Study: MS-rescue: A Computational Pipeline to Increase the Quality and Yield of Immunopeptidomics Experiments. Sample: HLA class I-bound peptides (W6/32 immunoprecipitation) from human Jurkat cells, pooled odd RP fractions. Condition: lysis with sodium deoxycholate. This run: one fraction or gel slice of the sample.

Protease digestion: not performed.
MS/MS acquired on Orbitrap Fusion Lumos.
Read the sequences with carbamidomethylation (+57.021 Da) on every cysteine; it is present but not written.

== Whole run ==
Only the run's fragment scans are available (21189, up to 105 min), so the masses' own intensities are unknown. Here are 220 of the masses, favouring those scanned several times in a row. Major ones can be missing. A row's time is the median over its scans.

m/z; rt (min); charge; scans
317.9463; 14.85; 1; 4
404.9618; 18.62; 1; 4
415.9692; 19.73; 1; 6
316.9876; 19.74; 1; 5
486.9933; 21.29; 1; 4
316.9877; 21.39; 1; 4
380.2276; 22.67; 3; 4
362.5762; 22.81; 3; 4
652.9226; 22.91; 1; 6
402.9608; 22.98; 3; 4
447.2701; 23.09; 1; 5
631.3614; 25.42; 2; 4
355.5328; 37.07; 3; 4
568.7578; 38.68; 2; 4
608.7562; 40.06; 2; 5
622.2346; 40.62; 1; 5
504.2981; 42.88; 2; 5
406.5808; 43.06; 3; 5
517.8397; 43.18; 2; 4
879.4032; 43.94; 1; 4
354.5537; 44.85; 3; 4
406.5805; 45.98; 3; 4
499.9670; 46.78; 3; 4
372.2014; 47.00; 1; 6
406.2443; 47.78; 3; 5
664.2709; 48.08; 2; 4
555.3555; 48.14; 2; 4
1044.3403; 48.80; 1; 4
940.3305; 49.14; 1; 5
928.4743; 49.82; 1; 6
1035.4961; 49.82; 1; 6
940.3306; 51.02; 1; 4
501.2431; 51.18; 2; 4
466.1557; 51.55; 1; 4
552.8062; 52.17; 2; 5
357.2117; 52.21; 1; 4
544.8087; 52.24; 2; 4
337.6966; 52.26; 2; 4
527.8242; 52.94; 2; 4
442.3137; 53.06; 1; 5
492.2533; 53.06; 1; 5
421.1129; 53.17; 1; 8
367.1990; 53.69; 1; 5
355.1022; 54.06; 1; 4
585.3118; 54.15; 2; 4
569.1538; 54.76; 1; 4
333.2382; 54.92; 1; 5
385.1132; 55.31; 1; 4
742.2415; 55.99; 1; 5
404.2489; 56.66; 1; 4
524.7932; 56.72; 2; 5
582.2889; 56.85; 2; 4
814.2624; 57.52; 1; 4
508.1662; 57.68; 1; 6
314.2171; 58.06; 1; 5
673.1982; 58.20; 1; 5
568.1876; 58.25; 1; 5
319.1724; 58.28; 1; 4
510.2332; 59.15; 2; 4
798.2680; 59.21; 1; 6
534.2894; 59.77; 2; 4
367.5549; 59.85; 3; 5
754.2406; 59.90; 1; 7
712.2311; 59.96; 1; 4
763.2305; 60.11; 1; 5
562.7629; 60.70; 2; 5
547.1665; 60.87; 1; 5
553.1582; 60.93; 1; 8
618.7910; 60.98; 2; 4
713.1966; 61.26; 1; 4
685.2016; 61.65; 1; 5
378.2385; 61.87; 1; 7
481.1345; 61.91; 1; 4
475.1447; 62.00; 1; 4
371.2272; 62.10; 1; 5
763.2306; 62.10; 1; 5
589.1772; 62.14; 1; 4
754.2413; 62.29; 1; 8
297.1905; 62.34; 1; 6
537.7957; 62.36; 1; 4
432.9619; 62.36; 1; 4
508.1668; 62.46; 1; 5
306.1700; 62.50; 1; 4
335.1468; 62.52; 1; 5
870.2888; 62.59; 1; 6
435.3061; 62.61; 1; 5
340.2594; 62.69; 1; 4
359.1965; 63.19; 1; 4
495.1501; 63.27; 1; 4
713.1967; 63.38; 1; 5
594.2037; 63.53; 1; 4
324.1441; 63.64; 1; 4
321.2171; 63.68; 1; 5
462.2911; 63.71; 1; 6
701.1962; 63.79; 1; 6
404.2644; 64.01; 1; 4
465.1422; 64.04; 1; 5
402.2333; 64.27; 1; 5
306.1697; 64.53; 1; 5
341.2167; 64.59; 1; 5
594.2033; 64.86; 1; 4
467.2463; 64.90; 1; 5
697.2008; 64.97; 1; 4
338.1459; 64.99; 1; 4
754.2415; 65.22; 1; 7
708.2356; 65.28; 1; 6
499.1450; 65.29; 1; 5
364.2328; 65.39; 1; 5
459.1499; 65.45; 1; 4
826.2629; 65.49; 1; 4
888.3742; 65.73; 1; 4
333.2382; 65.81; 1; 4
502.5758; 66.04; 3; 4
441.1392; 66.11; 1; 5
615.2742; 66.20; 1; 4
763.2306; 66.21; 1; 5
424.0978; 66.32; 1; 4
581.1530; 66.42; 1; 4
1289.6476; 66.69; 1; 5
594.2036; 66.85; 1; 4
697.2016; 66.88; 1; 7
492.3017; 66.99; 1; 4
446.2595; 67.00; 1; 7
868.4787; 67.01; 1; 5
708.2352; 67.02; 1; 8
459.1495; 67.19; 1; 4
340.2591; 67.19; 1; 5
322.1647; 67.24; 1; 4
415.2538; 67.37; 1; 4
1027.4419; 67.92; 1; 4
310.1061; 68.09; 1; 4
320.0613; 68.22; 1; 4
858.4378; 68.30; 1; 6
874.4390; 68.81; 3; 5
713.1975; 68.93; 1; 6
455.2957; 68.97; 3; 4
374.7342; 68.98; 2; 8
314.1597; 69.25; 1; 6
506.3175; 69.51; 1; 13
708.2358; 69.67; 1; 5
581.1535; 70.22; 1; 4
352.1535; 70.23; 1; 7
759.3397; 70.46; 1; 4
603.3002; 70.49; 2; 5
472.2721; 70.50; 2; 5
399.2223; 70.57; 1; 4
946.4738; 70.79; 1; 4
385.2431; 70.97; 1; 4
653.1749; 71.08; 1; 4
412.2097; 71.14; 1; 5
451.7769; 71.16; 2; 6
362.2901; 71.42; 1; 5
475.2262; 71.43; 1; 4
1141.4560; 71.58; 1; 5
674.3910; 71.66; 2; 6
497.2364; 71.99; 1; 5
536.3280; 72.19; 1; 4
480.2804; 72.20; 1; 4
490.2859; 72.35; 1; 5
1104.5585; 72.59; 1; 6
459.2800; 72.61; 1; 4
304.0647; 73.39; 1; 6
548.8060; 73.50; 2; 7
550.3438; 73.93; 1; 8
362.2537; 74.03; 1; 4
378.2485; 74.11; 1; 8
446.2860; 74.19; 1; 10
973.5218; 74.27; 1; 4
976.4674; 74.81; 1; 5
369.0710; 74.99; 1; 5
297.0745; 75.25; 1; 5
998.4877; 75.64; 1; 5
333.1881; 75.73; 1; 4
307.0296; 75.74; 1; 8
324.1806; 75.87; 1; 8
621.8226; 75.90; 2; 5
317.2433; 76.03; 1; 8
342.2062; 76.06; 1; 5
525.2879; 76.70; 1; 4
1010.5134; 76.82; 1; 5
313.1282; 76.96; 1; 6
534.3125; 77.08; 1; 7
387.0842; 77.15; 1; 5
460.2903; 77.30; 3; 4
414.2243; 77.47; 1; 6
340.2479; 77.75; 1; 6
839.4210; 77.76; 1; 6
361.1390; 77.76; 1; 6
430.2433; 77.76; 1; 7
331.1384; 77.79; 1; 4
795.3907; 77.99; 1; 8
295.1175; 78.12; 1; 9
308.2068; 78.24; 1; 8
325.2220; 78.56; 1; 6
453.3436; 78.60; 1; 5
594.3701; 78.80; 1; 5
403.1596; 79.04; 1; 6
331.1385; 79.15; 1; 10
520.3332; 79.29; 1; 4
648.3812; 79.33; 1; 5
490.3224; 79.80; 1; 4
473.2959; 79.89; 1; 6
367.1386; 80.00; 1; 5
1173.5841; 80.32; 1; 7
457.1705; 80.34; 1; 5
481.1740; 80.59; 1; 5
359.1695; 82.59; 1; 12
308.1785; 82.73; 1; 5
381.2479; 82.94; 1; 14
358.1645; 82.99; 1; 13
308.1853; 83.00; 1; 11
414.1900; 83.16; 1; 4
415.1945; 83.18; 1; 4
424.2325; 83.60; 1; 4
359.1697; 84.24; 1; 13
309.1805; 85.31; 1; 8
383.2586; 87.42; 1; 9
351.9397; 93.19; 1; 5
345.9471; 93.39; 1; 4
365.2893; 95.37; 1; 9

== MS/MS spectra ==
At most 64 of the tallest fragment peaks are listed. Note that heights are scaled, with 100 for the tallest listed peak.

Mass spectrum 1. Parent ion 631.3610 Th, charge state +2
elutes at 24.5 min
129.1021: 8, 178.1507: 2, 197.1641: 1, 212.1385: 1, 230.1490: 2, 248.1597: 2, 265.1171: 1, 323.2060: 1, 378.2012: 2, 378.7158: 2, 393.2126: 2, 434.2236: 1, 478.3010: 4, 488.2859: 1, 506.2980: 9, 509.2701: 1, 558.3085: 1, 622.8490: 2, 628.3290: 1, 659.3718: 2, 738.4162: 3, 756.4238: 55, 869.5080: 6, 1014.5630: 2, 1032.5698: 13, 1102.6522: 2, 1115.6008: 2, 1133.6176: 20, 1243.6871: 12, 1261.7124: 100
Peptide matches:
1. KTYIPPKGETK (confidence 0.99)
Protein: High mobility group protein B1 (HMGB1, P09429) (or a close relative)
Fragment annotation:
1261.7124 p
756.4238 y7
1133.6176 y10
1032.5698 y9
506.2980 b4
129.1021 y1-18
869.5080 y8
478.3010 a4
738.4162 y7-18
1014.5630 b9
248.1597 y2
230.1490 b2
622.8490 p-17(2+)
393.2126 b3
1115.6008 b10
659.3718 y6
378.7158 y7(2+)
378.2012 internal TYI
434.2236 y4
488.2859 b4-18
212.1385 b2-18
558.3085 b10(2+)
323.2060 internal PPK
509.2701 internal PPKGE
265.1171 internal TY

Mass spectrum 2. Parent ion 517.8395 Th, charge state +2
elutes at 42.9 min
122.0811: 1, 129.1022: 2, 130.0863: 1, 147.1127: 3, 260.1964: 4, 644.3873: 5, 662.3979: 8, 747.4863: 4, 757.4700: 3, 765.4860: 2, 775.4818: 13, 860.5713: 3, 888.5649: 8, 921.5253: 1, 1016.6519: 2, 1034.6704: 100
Peptide matches:
1. RLPPPTILK (confidence 0.99)
Protein: DNA-directed RNA polymerase III subunit RPC1 (POLR3A, O14802)
Fragment annotation:
1034.6704 p
775.4818 b7
662.3979 b6
888.5649 b8
644.3873 b6-18
747.4863 a7
260.1964 y2
147.1127 y1
860.5713 a8
757.4700 b7-18
129.1022 y1-18
765.4860 y7
130.0863 y1-17

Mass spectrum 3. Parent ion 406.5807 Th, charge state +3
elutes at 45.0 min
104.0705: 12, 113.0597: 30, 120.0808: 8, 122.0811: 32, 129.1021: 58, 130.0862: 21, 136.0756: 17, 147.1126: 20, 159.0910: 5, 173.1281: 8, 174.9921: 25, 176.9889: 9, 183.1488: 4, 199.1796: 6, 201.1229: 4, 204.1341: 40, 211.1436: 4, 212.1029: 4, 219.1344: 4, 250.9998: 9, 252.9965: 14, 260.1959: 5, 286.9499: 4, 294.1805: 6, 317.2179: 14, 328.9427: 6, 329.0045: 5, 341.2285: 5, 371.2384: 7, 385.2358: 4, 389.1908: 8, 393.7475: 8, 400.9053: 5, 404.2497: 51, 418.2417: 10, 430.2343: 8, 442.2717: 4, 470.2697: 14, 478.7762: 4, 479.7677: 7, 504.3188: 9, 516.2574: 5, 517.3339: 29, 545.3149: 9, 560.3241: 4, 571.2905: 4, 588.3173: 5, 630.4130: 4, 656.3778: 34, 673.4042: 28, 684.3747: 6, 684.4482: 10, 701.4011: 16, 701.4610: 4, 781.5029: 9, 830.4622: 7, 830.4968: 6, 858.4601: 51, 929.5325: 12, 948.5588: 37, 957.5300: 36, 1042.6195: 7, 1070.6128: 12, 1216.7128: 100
Peptide matches:
1. KMKEALLSIGK (confidence 0.99)
Protein: Protein FAM136A (FAM136A, Q96C01)
Fragment annotation:
129.1021 y1-18
404.2497 y4
204.1341 y2
517.3339 y5
673.4042 a6
130.0862 y1-17
147.1126 y1
701.4011 b6
317.2179 y3
545.3149 y10(2+)
684.3747 b6-17
830.4968 y8
588.3173 b5
400.9053 p-17(3+)
560.3241 a5
571.2905 b5-17
701.4610 y7
630.4130 y6

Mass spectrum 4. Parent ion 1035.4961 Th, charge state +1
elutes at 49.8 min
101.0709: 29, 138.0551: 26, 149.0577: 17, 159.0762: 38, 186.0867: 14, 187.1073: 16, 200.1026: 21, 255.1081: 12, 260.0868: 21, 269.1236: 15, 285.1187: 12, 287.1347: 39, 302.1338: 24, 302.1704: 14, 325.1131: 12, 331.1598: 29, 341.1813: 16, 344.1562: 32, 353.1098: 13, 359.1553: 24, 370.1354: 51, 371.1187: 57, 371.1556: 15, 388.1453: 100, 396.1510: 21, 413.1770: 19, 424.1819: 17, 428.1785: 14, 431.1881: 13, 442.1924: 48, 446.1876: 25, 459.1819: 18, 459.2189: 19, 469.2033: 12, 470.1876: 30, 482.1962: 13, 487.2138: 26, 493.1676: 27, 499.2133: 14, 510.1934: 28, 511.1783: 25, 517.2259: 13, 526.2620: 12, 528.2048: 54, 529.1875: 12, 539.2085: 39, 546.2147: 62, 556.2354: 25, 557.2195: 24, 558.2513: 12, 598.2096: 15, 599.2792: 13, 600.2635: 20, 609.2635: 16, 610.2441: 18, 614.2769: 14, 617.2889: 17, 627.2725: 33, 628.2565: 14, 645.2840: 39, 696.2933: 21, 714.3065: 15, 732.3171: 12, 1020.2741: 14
Peptide matches:
1. SAQGSDVSLTA (confidence 0.99)
Protein: HLA class I histocompatibility antigen, A alpha chain (HLA-A, P04439) (or a close relative)
Fragment annotation:
388.1453 internal QGSD
546.2147 b6
528.2048 b6-18
287.1347 b3
645.2840 b7
159.0762 b2
627.2725 b7-18
344.1562 b4
101.0709 imm Q
359.1553 internal GSDV
302.1338 internal SDV
260.0868 internal GSD
413.1770 b5-18
617.2889 a7
714.3065 b8-18
628.2565 b7-17
302.1704 internal SLT
431.1881 b5
732.3171 b8
529.1875 b6-17

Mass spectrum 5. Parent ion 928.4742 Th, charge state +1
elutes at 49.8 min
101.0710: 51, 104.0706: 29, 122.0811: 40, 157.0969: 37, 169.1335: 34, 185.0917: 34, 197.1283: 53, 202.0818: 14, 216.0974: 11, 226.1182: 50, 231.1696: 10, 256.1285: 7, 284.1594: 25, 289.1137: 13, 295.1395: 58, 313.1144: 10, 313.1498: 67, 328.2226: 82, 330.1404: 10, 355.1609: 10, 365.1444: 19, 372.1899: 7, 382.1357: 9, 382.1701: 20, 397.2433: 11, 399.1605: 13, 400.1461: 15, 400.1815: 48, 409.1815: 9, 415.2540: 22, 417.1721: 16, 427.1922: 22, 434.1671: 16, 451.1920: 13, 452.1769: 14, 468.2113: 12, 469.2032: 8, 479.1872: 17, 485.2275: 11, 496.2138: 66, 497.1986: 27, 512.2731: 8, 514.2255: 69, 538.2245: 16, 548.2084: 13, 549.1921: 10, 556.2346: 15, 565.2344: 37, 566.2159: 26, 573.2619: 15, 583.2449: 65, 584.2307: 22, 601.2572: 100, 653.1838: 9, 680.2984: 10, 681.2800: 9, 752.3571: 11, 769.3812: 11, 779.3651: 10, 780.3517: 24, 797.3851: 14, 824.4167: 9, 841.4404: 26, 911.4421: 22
Peptide matches:
1. SPQSNSPVL (confidence 0.99)
Protein: Abasic site processing protein HMCES (HMCES, Q96FZ2)
Fragment annotation:
601.2572 b6
328.2226 y3
514.2255 b5
313.1498 b3
496.2138 b5-18
583.2449 b6-18
197.1283 internal PV
101.0710 imm Q
226.1182 internal PQ
400.1815 b4
157.0969 a2
169.1335 internal PV-28
185.0917 b2
497.1986 b5-17
841.4404 y8
284.1594 internal SPV
780.3517 b8-17
584.2307 b6-17
911.4421 p-17
427.1922 internal PQSN
415.2540 y4
382.1701 b4-18
417.1721 internal QSNS
573.2619 a6
202.0818 internal SN
797.3851 b8
289.1137 internal SNS
769.3812 a8
397.2433 y4-18
216.0974 internal QS
779.3651 b8-18
330.1404 internal QSN
231.1696 y2
680.2984 b7-18
681.2800 b7-17
824.4167 y8-17
512.2731 y5-17
372.1899 a4

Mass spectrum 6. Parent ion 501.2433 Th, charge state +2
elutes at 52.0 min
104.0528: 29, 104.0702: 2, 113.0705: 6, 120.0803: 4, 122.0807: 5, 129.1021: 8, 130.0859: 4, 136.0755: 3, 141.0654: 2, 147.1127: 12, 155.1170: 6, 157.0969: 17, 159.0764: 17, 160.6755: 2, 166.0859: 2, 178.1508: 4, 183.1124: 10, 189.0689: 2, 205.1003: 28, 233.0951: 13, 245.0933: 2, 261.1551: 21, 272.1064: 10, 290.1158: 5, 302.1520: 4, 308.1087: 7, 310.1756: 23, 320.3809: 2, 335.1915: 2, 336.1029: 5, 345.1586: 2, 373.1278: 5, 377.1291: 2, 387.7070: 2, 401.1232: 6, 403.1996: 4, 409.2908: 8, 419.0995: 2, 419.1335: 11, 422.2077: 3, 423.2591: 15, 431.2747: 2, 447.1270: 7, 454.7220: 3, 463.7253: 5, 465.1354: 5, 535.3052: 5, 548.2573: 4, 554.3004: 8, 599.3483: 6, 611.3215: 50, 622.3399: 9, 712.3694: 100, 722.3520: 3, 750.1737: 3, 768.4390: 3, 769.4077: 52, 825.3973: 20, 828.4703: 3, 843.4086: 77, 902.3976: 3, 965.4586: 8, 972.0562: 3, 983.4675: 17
Peptide matches:
1. GTMTGMLYK (confidence 0.99)
Protein: Mitochondrial import inner membrane translocase subunit Tim23 (TIMM23, O14925) (or a close relative)
Fragment annotation:
712.3694 y6
843.4086 y7
611.3215 y5
104.0528 imm M
205.1003 internal TM-28
310.1756 y2
825.3973 y7-18
159.0764 b2
423.2591 y3
233.0951 internal TM
147.1127 y1
272.1064 b3-18
554.3004 y4
129.1021 y1-18
290.1158 b3
463.7253 y8-18(2+)
302.1520 internal GML
403.1996 internal TGML
130.0859 y1-17
422.2077 y7(2+)
136.0755 imm Y
141.0654 b2-18
189.0689 internal GM

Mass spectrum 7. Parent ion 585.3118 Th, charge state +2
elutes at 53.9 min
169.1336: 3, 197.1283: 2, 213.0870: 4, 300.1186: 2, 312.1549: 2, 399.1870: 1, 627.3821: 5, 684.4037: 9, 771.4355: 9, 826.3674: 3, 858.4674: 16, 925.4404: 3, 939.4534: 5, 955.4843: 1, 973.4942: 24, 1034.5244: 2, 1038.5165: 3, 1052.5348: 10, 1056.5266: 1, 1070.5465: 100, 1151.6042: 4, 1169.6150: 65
Peptide matches:
1. VPDSSGPERIL (confidence 0.99)
Protein: Heterogeneous nuclear ribonucleoprotein K (HNRNPK, P61978)
Fragment annotation:
1070.5465 y10
1169.6150 p
973.4942 y9
858.4674 y8
1052.5348 y10-18
684.4037 y6
771.4355 y7
627.3821 y5
213.0870 internal PD
1038.5165 b10
925.4404 b9
169.1336 a2
300.1186 internal PDS
197.1283 b2
312.1549 b3
399.1870 b4
955.4843 y9-18

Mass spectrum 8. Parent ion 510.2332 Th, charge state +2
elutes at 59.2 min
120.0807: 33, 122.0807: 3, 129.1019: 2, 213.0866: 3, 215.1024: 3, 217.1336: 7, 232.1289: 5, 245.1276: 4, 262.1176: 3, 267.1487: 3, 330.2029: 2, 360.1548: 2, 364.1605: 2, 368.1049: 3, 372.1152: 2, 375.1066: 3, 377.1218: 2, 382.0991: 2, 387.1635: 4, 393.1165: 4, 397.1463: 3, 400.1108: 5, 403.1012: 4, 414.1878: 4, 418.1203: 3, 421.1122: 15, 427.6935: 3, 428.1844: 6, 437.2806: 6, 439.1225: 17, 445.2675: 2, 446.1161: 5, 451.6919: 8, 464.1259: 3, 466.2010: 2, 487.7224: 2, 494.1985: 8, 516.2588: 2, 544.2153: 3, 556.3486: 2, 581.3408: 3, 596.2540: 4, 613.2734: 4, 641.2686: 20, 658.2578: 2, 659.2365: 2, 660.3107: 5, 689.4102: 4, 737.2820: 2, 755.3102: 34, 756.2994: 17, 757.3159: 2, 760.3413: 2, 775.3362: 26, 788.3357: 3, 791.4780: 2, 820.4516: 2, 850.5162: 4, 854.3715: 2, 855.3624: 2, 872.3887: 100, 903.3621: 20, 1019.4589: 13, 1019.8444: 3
Peptide matches:
1. FPDSGHFNV (confidence 0.99)
Protein: T-complex protein 1 subunit theta (CCT8, P50990)
Fragment annotation:
872.3887 y8
120.0807 imm F
775.3362 y7
641.2686 b6
1019.4589 p
494.1985 internal PDSGH
451.6919 b8(2+)
217.1336 a2
428.1844 y8-17(2+)
660.3107 y6
232.1289 y2
613.2734 a6
245.1276 b2
427.6935 y8-18(2+)
397.1463 internal DSGH
213.0866 internal PD
215.1024 y2-17
262.1176 internal FN
788.3357 b7
760.3413 a7
360.1548 b3
855.3624 y8-17
516.2588 y4
854.3715 y8-18

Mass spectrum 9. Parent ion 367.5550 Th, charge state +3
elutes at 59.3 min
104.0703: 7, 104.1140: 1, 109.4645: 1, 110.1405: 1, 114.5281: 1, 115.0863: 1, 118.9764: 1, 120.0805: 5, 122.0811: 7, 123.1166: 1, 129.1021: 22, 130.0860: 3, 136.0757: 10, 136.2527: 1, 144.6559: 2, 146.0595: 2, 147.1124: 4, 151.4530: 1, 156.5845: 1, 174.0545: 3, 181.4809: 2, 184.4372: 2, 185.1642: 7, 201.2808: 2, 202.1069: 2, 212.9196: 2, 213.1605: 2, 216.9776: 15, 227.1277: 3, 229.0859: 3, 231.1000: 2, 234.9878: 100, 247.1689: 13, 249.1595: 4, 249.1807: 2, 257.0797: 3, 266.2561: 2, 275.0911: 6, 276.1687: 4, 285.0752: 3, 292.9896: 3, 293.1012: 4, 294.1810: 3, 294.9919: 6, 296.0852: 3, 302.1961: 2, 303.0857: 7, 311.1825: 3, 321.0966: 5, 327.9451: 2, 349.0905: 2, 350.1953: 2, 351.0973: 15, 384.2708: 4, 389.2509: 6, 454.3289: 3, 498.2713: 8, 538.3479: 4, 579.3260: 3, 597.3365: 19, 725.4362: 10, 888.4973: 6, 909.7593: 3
Peptide matches:
1. VLYKVGFFK (confidence 0.99)
Protein: Integrin alpha-L (ITGAL, P20701) (or a close relative)
Fragment annotation:
129.1021 y1-18
597.3365 y5
136.0757 imm Y
725.4362 y6
498.2713 y4
185.1642 a2
888.4973 y7
120.0805 imm F
147.1124 y1
276.1687 y2-18
294.1810 y2
130.0860 y1-17
302.1961 b5(2+)
213.1605 b2

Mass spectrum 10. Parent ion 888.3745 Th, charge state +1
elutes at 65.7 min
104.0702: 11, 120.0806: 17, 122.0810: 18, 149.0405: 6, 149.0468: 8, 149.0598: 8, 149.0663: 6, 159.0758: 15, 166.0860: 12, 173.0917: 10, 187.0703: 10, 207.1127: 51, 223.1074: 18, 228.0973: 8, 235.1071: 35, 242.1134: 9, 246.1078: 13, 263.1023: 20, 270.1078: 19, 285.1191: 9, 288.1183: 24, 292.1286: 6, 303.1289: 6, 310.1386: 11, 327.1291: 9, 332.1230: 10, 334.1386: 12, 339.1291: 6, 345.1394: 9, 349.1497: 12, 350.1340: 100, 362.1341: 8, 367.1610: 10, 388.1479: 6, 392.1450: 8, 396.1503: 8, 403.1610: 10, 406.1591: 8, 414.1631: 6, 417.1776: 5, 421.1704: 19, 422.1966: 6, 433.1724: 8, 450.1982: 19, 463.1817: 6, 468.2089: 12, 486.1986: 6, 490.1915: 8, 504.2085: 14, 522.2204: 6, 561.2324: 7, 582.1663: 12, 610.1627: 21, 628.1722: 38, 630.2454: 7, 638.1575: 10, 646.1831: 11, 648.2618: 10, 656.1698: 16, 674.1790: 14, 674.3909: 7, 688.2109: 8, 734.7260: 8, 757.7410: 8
Peptide matches:
1. SFDATGSGF (confidence 0.99)
Protein: Plectin (PLEC, Q15149)
Fragment annotation:
350.1340 b3
207.1127 a2
235.1071 b2
288.1183 internal DAT
263.1023 internal FD
421.1704 b4
270.1078 internal DAT-18
450.1982 y5-18
223.1074 y2
120.0806 imm F
159.0758 internal TG
504.2085 b5-18
246.1078 internal TGS
334.1386 internal FDA
468.2089 y5
349.1497 y4-18
166.0860 y1
310.1386 y3
403.1610 b4-18
173.0917 internal AT
187.0703 internal DA
367.1610 y4
648.2618 b7-18
345.1394 internal DATG
228.0973 internal TGS-18
561.2324 b6-18
522.2204 b5
303.1289 internal TGSG
292.1286 y3-18

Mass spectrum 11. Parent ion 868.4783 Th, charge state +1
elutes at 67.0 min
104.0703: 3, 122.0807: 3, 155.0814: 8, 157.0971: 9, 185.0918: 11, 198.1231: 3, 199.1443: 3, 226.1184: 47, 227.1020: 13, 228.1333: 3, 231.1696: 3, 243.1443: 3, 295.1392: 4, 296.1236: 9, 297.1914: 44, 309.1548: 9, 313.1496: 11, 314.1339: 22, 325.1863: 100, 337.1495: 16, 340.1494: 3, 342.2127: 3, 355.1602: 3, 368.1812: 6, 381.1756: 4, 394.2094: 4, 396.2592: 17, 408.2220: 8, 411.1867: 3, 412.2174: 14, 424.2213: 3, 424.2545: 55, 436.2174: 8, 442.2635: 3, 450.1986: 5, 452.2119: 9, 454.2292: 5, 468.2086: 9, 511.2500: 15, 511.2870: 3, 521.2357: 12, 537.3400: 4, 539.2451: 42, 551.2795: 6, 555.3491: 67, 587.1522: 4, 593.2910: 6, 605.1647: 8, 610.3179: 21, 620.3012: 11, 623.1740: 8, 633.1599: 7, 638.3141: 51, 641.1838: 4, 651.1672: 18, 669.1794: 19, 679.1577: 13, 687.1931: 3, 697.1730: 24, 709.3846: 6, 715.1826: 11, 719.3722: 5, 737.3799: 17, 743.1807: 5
Peptide matches:
1. SPEPGAVVL (confidence 0.99)
Protein: PALM2-AKAP2 fusion protein (PALM2AKAP2, Q9Y2D5)
Fragment annotation:
325.1863 internal PGAV
555.3491 y6
424.2545 internal PGAVV
638.3141 b7
226.1184 internal PGA
539.2451 b6
314.1339 b3
610.3179 a7
737.3799 b8
511.2500 a6
521.2357 b6-18
185.0918 b2
620.3012 b7-18
468.2086 b5
157.0971 a2
452.2119 internal PEPGA
551.2795 internal PEPGAV
709.3846 a8
719.3722 b8-18
450.1986 b5-18
381.1756 internal PEPG
231.1696 y2
355.1602 internal EPGA
411.1867 b4
228.1333 internal GAV

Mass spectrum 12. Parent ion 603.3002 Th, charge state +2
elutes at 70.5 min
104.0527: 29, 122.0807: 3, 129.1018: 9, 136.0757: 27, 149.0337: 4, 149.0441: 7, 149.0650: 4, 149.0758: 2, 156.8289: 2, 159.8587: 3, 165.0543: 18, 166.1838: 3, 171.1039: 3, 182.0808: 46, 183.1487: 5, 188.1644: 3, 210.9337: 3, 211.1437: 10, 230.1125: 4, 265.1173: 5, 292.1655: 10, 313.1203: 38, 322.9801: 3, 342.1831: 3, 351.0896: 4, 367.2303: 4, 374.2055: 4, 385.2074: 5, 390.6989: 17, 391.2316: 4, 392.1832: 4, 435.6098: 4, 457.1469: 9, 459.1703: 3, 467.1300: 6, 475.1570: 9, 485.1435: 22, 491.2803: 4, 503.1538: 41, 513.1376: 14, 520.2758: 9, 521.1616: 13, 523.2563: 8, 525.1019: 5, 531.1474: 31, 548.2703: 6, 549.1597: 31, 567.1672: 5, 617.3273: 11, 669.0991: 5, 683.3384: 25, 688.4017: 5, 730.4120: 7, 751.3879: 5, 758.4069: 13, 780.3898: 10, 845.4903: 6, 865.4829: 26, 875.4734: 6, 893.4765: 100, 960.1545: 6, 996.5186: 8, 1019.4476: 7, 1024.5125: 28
Peptide matches:
1. YKVEYPIMY (confidence 0.99)
Protein: Glutathione S-transferase 3, mitochondrial (MGST3, O14880)
Fragment annotation:
893.4765 b7
182.0808 y1
313.1203 y2
104.0527 imm M
1024.5125 b8
136.0757 imm Y
865.4829 a7
683.3384 b5
390.6989 b6(2+)
211.1437 internal PI
780.3898 b6
292.1655 b2
520.2758 b4
996.5186 a8
523.2563 y4
183.1487 internal PI-28
392.1832 internal VEY
391.2316 b3
374.2055 b3-17
342.1831 internal PIM

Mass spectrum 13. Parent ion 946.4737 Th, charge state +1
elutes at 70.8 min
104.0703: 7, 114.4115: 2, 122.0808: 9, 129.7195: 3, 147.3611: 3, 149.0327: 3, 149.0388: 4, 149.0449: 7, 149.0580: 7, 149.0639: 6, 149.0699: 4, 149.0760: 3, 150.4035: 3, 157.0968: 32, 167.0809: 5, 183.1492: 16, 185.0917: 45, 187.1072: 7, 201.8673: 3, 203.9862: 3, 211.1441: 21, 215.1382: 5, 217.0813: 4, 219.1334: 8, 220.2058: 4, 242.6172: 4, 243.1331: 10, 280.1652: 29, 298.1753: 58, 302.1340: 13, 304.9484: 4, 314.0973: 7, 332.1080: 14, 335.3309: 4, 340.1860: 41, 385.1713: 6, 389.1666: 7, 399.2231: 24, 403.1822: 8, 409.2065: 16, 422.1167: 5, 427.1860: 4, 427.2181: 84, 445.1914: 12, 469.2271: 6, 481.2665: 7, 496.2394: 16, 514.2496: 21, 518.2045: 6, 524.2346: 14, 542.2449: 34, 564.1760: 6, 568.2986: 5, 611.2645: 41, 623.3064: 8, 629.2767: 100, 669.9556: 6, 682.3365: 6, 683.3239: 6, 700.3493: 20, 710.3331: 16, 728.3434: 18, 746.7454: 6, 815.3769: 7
Peptide matches:
1. SPLESDVSL (confidence 0.99)
Protein: BBSome complex member BBS2 (BBS2, Q9BXC9)
Fragment annotation:
629.2767 b6
427.2181 b4
298.1753 b3
185.0917 b2
611.2645 b6-18
340.1860 internal PLE
542.2449 internal PLESD
157.0968 a2
399.2231 a4
211.1441 internal PL
514.2496 b5
700.3493 a7
728.3434 b7
496.2394 b5-18
409.2065 b4-18
183.1492 internal PL-28
710.3331 b7-18
332.1080 internal ESD
302.1340 internal SDV
445.1914 internal LESD
243.1331 internal LE
219.1334 y2
314.0973 internal ESD-18
187.1072 internal VS
389.1666 internal SDVS
815.3769 b8
215.1382 internal LE-28
217.0813 internal ES

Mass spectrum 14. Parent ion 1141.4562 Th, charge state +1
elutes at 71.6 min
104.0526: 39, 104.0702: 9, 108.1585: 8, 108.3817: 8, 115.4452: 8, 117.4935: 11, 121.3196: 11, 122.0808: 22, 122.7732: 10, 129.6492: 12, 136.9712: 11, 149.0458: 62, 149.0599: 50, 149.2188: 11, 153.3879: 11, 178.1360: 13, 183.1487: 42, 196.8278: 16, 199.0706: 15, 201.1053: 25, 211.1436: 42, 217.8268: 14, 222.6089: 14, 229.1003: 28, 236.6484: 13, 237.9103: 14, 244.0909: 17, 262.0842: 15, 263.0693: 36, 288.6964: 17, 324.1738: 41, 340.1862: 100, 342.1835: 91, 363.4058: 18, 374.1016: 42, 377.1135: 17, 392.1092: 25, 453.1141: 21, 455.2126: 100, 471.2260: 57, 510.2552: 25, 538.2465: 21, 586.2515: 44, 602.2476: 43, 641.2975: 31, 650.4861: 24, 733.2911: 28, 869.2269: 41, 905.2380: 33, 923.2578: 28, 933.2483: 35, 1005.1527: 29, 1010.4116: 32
Peptide matches:
1. MPLEDM[+15.9949]NEF (confidence 0.99)
Protein: Replication protein A 32 kDa subunit (RPA2, P15927)
Fragment annotation:
455.2126 internal PLED
340.1862 internal PLE
342.1835 b3
471.2260 b4
586.2515 b5
602.2476 internal PLEDM[+15.9949]
374.1016 internal EDM[+15.9949]-18
104.0526 imm M
1010.4116 y8
229.1003 b2
733.2911 b6
392.1092 internal EDM[+15.9949]
201.1053 a2
377.1135 internal DM[+15.9949]N

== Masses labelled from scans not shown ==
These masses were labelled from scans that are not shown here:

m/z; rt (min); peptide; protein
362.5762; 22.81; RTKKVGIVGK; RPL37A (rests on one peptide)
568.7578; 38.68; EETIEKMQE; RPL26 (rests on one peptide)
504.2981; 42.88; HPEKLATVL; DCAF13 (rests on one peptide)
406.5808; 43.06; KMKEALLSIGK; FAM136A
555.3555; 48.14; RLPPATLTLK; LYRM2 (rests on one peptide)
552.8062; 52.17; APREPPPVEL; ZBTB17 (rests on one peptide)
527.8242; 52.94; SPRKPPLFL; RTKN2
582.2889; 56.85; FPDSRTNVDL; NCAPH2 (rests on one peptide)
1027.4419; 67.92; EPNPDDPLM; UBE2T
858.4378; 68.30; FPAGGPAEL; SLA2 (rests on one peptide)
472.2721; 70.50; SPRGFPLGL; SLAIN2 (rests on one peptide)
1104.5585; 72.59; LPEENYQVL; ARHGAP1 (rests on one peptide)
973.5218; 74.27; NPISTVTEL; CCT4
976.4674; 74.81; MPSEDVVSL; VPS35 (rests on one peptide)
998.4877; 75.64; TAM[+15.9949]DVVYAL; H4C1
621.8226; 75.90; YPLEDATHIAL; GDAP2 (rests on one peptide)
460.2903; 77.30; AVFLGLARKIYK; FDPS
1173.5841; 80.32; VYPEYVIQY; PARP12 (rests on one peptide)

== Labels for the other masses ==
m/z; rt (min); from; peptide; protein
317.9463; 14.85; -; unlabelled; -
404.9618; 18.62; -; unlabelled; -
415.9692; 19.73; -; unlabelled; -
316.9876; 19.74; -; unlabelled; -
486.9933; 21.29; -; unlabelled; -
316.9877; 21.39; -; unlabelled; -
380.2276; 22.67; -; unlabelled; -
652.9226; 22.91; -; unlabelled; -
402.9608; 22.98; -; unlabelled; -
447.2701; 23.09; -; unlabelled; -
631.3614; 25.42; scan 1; KTYIPPKGETK; HMGB1 (or a close relative)
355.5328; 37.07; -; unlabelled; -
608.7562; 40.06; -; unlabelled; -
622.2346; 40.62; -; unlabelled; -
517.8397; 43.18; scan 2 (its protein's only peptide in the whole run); RLPPPTILK; POLR3A (rests on one peptide)
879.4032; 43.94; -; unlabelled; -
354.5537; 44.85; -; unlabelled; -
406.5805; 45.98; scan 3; KMKEALLSIGK; FAM136A
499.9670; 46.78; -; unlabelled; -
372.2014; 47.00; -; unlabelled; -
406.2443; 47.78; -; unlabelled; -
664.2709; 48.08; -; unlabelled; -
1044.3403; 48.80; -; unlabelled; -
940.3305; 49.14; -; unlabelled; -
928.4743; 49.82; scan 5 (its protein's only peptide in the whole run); SPQSNSPVL; HMCES (rests on one peptide)
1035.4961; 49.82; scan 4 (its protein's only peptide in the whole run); SAQGSDVSLTA; HLA-A (or a close relative) (rests on one peptide)
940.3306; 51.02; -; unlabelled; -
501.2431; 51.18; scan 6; GTMTGMLYK; TIMM23 (or a close relative)
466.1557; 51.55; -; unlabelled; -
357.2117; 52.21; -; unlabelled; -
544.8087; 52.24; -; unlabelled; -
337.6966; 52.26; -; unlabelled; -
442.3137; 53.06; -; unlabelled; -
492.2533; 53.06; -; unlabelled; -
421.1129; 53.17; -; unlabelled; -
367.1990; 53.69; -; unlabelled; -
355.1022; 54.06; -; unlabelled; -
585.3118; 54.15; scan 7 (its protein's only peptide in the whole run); VPDSSGPERIL; HNRNPK (rests on one peptide)
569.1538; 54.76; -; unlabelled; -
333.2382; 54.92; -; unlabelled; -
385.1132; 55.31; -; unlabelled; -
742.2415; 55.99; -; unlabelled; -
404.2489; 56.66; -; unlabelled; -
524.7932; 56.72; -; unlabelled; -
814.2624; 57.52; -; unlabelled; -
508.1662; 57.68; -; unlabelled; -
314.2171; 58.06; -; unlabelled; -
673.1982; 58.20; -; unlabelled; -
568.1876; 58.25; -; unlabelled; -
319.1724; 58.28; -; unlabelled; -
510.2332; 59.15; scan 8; FPDSGHFNV; CCT8
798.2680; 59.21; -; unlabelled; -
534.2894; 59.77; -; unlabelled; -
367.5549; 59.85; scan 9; VLYKVGFFK; ITGAL (or a close relative)
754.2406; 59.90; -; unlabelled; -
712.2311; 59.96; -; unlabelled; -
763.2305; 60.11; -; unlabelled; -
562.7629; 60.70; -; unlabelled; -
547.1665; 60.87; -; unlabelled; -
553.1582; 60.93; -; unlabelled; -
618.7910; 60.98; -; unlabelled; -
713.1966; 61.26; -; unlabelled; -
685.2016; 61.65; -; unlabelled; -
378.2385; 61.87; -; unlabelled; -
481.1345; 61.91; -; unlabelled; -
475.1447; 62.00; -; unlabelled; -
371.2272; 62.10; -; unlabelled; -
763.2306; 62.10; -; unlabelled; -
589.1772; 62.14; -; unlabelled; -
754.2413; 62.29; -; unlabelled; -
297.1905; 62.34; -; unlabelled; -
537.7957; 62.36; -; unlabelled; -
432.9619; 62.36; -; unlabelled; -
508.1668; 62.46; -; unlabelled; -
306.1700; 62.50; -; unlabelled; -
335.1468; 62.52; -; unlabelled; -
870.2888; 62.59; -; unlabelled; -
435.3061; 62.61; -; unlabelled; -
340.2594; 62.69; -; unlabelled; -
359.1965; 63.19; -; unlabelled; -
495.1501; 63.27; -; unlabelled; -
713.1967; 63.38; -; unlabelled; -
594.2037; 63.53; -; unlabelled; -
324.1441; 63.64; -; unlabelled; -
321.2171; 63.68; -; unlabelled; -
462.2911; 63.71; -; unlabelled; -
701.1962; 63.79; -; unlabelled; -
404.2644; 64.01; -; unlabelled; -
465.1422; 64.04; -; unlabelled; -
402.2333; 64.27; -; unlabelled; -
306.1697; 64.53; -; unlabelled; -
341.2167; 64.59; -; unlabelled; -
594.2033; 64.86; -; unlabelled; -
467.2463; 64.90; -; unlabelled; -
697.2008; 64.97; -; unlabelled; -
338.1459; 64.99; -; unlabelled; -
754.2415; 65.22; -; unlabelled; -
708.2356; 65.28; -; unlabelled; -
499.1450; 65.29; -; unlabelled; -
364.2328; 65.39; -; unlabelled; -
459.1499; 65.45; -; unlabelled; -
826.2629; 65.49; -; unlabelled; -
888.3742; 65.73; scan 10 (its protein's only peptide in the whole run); SFDATGSGF; PLEC (rests on one peptide)
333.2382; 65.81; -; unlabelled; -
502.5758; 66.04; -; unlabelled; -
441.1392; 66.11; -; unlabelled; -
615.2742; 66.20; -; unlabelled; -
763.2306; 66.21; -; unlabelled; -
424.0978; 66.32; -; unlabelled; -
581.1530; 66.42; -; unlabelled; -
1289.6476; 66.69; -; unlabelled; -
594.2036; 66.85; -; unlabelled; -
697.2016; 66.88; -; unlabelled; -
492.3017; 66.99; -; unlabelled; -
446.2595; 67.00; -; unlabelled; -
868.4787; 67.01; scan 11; SPEPGAVVL; PALM2AKAP2
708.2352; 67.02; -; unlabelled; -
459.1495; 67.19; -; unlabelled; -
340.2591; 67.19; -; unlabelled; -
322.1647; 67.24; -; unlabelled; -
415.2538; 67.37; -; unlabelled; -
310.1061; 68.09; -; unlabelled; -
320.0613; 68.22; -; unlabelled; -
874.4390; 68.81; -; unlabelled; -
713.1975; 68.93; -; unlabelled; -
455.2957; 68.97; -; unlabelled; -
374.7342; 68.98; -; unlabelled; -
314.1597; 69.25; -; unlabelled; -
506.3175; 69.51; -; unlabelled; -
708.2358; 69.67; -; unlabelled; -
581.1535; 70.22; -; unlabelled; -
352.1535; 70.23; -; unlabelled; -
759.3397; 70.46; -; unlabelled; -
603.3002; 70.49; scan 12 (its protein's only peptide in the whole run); YKVEYPIMY; MGST3 (rests on one peptide)
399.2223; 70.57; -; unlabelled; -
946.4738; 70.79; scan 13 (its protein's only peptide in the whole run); SPLESDVSL; BBS2 (rests on one peptide)
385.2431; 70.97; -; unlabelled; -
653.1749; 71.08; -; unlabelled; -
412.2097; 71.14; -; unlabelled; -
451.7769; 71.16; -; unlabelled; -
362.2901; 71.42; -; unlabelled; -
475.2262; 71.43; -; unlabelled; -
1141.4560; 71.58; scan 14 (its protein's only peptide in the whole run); MPLEDM[+15.9949]NEF; RPA2 (rests on one peptide)
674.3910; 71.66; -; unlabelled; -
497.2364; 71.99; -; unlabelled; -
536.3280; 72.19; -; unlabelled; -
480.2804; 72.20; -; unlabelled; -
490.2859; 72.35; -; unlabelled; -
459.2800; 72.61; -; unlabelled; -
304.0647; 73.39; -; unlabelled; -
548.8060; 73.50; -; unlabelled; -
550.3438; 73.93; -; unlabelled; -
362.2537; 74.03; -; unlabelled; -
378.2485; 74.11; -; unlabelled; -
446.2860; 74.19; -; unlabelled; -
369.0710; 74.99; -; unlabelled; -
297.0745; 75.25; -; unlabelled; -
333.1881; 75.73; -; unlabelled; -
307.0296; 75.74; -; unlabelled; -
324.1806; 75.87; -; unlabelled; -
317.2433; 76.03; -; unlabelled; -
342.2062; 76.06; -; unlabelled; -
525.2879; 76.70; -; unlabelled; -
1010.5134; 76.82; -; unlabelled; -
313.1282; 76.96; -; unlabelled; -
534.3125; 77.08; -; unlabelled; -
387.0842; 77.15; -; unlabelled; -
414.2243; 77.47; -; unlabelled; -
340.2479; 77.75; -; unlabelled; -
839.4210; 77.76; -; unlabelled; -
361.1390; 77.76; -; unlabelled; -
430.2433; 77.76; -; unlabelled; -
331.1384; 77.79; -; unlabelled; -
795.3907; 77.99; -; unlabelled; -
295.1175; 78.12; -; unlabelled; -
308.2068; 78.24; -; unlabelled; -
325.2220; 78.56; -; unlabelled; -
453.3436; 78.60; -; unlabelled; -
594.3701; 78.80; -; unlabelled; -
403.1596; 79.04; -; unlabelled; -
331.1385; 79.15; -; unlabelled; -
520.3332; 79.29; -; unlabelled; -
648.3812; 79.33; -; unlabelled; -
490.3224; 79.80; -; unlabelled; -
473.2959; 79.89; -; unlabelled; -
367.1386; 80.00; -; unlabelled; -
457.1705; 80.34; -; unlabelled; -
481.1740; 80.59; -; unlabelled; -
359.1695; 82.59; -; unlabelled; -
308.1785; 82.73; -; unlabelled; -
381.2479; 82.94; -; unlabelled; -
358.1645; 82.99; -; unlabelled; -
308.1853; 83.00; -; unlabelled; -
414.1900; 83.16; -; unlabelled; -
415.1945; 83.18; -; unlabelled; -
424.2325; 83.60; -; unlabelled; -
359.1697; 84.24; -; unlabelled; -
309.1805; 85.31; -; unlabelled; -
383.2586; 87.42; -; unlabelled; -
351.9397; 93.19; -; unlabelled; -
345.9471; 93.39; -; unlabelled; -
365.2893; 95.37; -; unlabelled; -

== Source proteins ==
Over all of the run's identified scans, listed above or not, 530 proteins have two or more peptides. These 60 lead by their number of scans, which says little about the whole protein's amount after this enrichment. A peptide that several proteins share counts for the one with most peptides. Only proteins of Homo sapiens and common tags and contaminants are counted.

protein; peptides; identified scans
Adenosine 5'-monophosphoramidase HINT1 (HINT1, P49773); 3; 39
Histone H2A.Z (H2AZ1, P0C0S5); 3; 21
Targeting protein for Xklp2 (TPX2, Q9ULW0); 3; 21
LIM domain transcription factor LMO4 (LMO4, P61968); 2; 20
Protein FAM136A (FAM136A, Q96C01); 2; 18
Histone H2B type 1-C/E/F/G/I (H2BC4, P62807) (or a close relative); 8; 17
DNA-dependent protein kinase catalytic subunit (PRKDC, P78527); 7; 16
Large ribosomal subunit protein uL2 (RPL8, P62917); 4; 15
High mobility group protein B1 (HMGB1, P09429) (or a close relative); 2; 15
T-complex protein 1 subunit theta (CCT8, P50990); 5; 14
Mitochondrial import inner membrane translocase subunit Tim23 (TIMM23, O14925); 2; 14
Actin, cytoplasmic 2 (ACTG1, P63261) (or a close relative); 4; 13
E3 ubiquitin-protein ligase TRIP12 (TRIP12, Q14669); 4; 13
Ubiquitin-conjugating enzyme E2 T (UBE2T, Q9NPD8); 2; 13
Cytoskeleton-associated protein 5 (CKAP5, Q14008); 7; 12
Fatty acid synthase (FASN, P49327); 9; 11
Histone H4 (H4C1, P62805); 7; 11
Filamin-A (FLNA, P21333); 7; 11
Sterol carrier protein 2 (SCP2, P22307); 3; 11
Ubiquitin-ribosomal protein eL40 fusion protein (UBA52, P62987) (or a close relative); 2; 11
Abnormal spindle-like microcephaly-associated protein (ASPM, Q8IZT6); 6; 10
Structural maintenance of chromosomes protein 4 (SMC4, Q9NTJ3); 5; 10
Solute carrier family 25 member 3 (SLC25A3, Q00325); 5; 10
55 kDa erythrocyte membrane protein (MPP1, Q00013); 3; 10
DNA-binding protein SATB1 (SATB1, Q01826); 3; 10
Albumin (ALB, P02768); 6; 9
Protein PRRC2C (PRRC2C, Q9Y520); 5; 9
GMP synthase [glutamine-hydrolyzing] (GMPS, P49915); 5; 9
BOS complex subunit NOMO1 (NOMO1, Q15155) (or a close relative); 4; 9
DNA replication licensing factor MCM6 (MCM6, Q14566); 4; 9
Myc proto-oncogene protein (MYC, P01106); 3; 9
Integrin alpha-L (ITGAL, P20701); 2; 9
Histone H1.2 (H1-2, P16403); 6; 8
Proliferating cell nuclear antigen (PCNA, P12004); 5; 8
Spectrin beta chain, non-erythrocytic 1 (SPTBN1, Q01082); 5; 8
Pre-mRNA-processing-splicing factor 8 (PRPF8, Q6P2Q9); 4; 8
U5 small nuclear ribonucleoprotein 200 kDa helicase (SNRNP200, O75643); 4; 8
Small ribosomal subunit protein eS7 (RPS7, P62081); 3; 8
Mitotic checkpoint serine/threonine-protein kinase BUB1 beta (BUB1B, O60566); 3; 8
FACT complex subunit SSRP1 (SSRP1, Q08945); 3; 8
Ras GTPase-activating protein-binding protein 1 (G3BP1, Q13283); 2; 8
Heterogeneous nuclear ribonucleoprotein Q (SYNCRIP, O60506); 2; 8
Proline and serine-rich protein 1 (PROSER1, Q86XN7); 2; 8
Coiled-coil domain-containing protein 124 (CCDC124, Q96CT7); 2; 8
U2 snRNP-associated SURP motif-containing protein (U2SURP, O15042); 2; 8
26S proteasome non-ATPase regulatory subunit 8 (PSMD8, P48556); 2; 8
ATP-citrate synthase (ACLY, P53396); 5; 7
Heterogeneous nuclear ribonucleoprotein A1 (HNRNPA1, P09651) (or a close relative); 5; 7
Breast cancer type 2 susceptibility protein (BRCA2, P51587); 5; 7
Mortality factor 4-like protein 1 (MORF4L1, Q9UBU8); 5; 7
KIF-binding protein (KIFBP, Q96EK5); 4; 7
116 kDa U5 small nuclear ribonucleoprotein component (EFTUD2, Q15029); 4; 7
Cyclin-dependent kinase 12 (CDK12, Q9NYV4); 4; 7
Disco-interacting protein 2 homolog B (DIP2B, Q9P265); 3; 7
Rapamycin-insensitive companion of mTOR (RICTOR, Q6R327); 3; 7
Cleavage and polyadenylation specificity factor subunit 2 (CPSF2, Q9P2I0); 3; 7
E3 ubiquitin/ISG15 ligase TRIM25 (TRIM25, Q14258); 3; 7
Securin (PTTG1, O95997); 3; 7
Protein C-ets-1 (ETS1, P14921); 3; 7
Ankyrin repeat and KH domain-containing protein 1 (ANKHD1, Q8IWZ3); 3; 7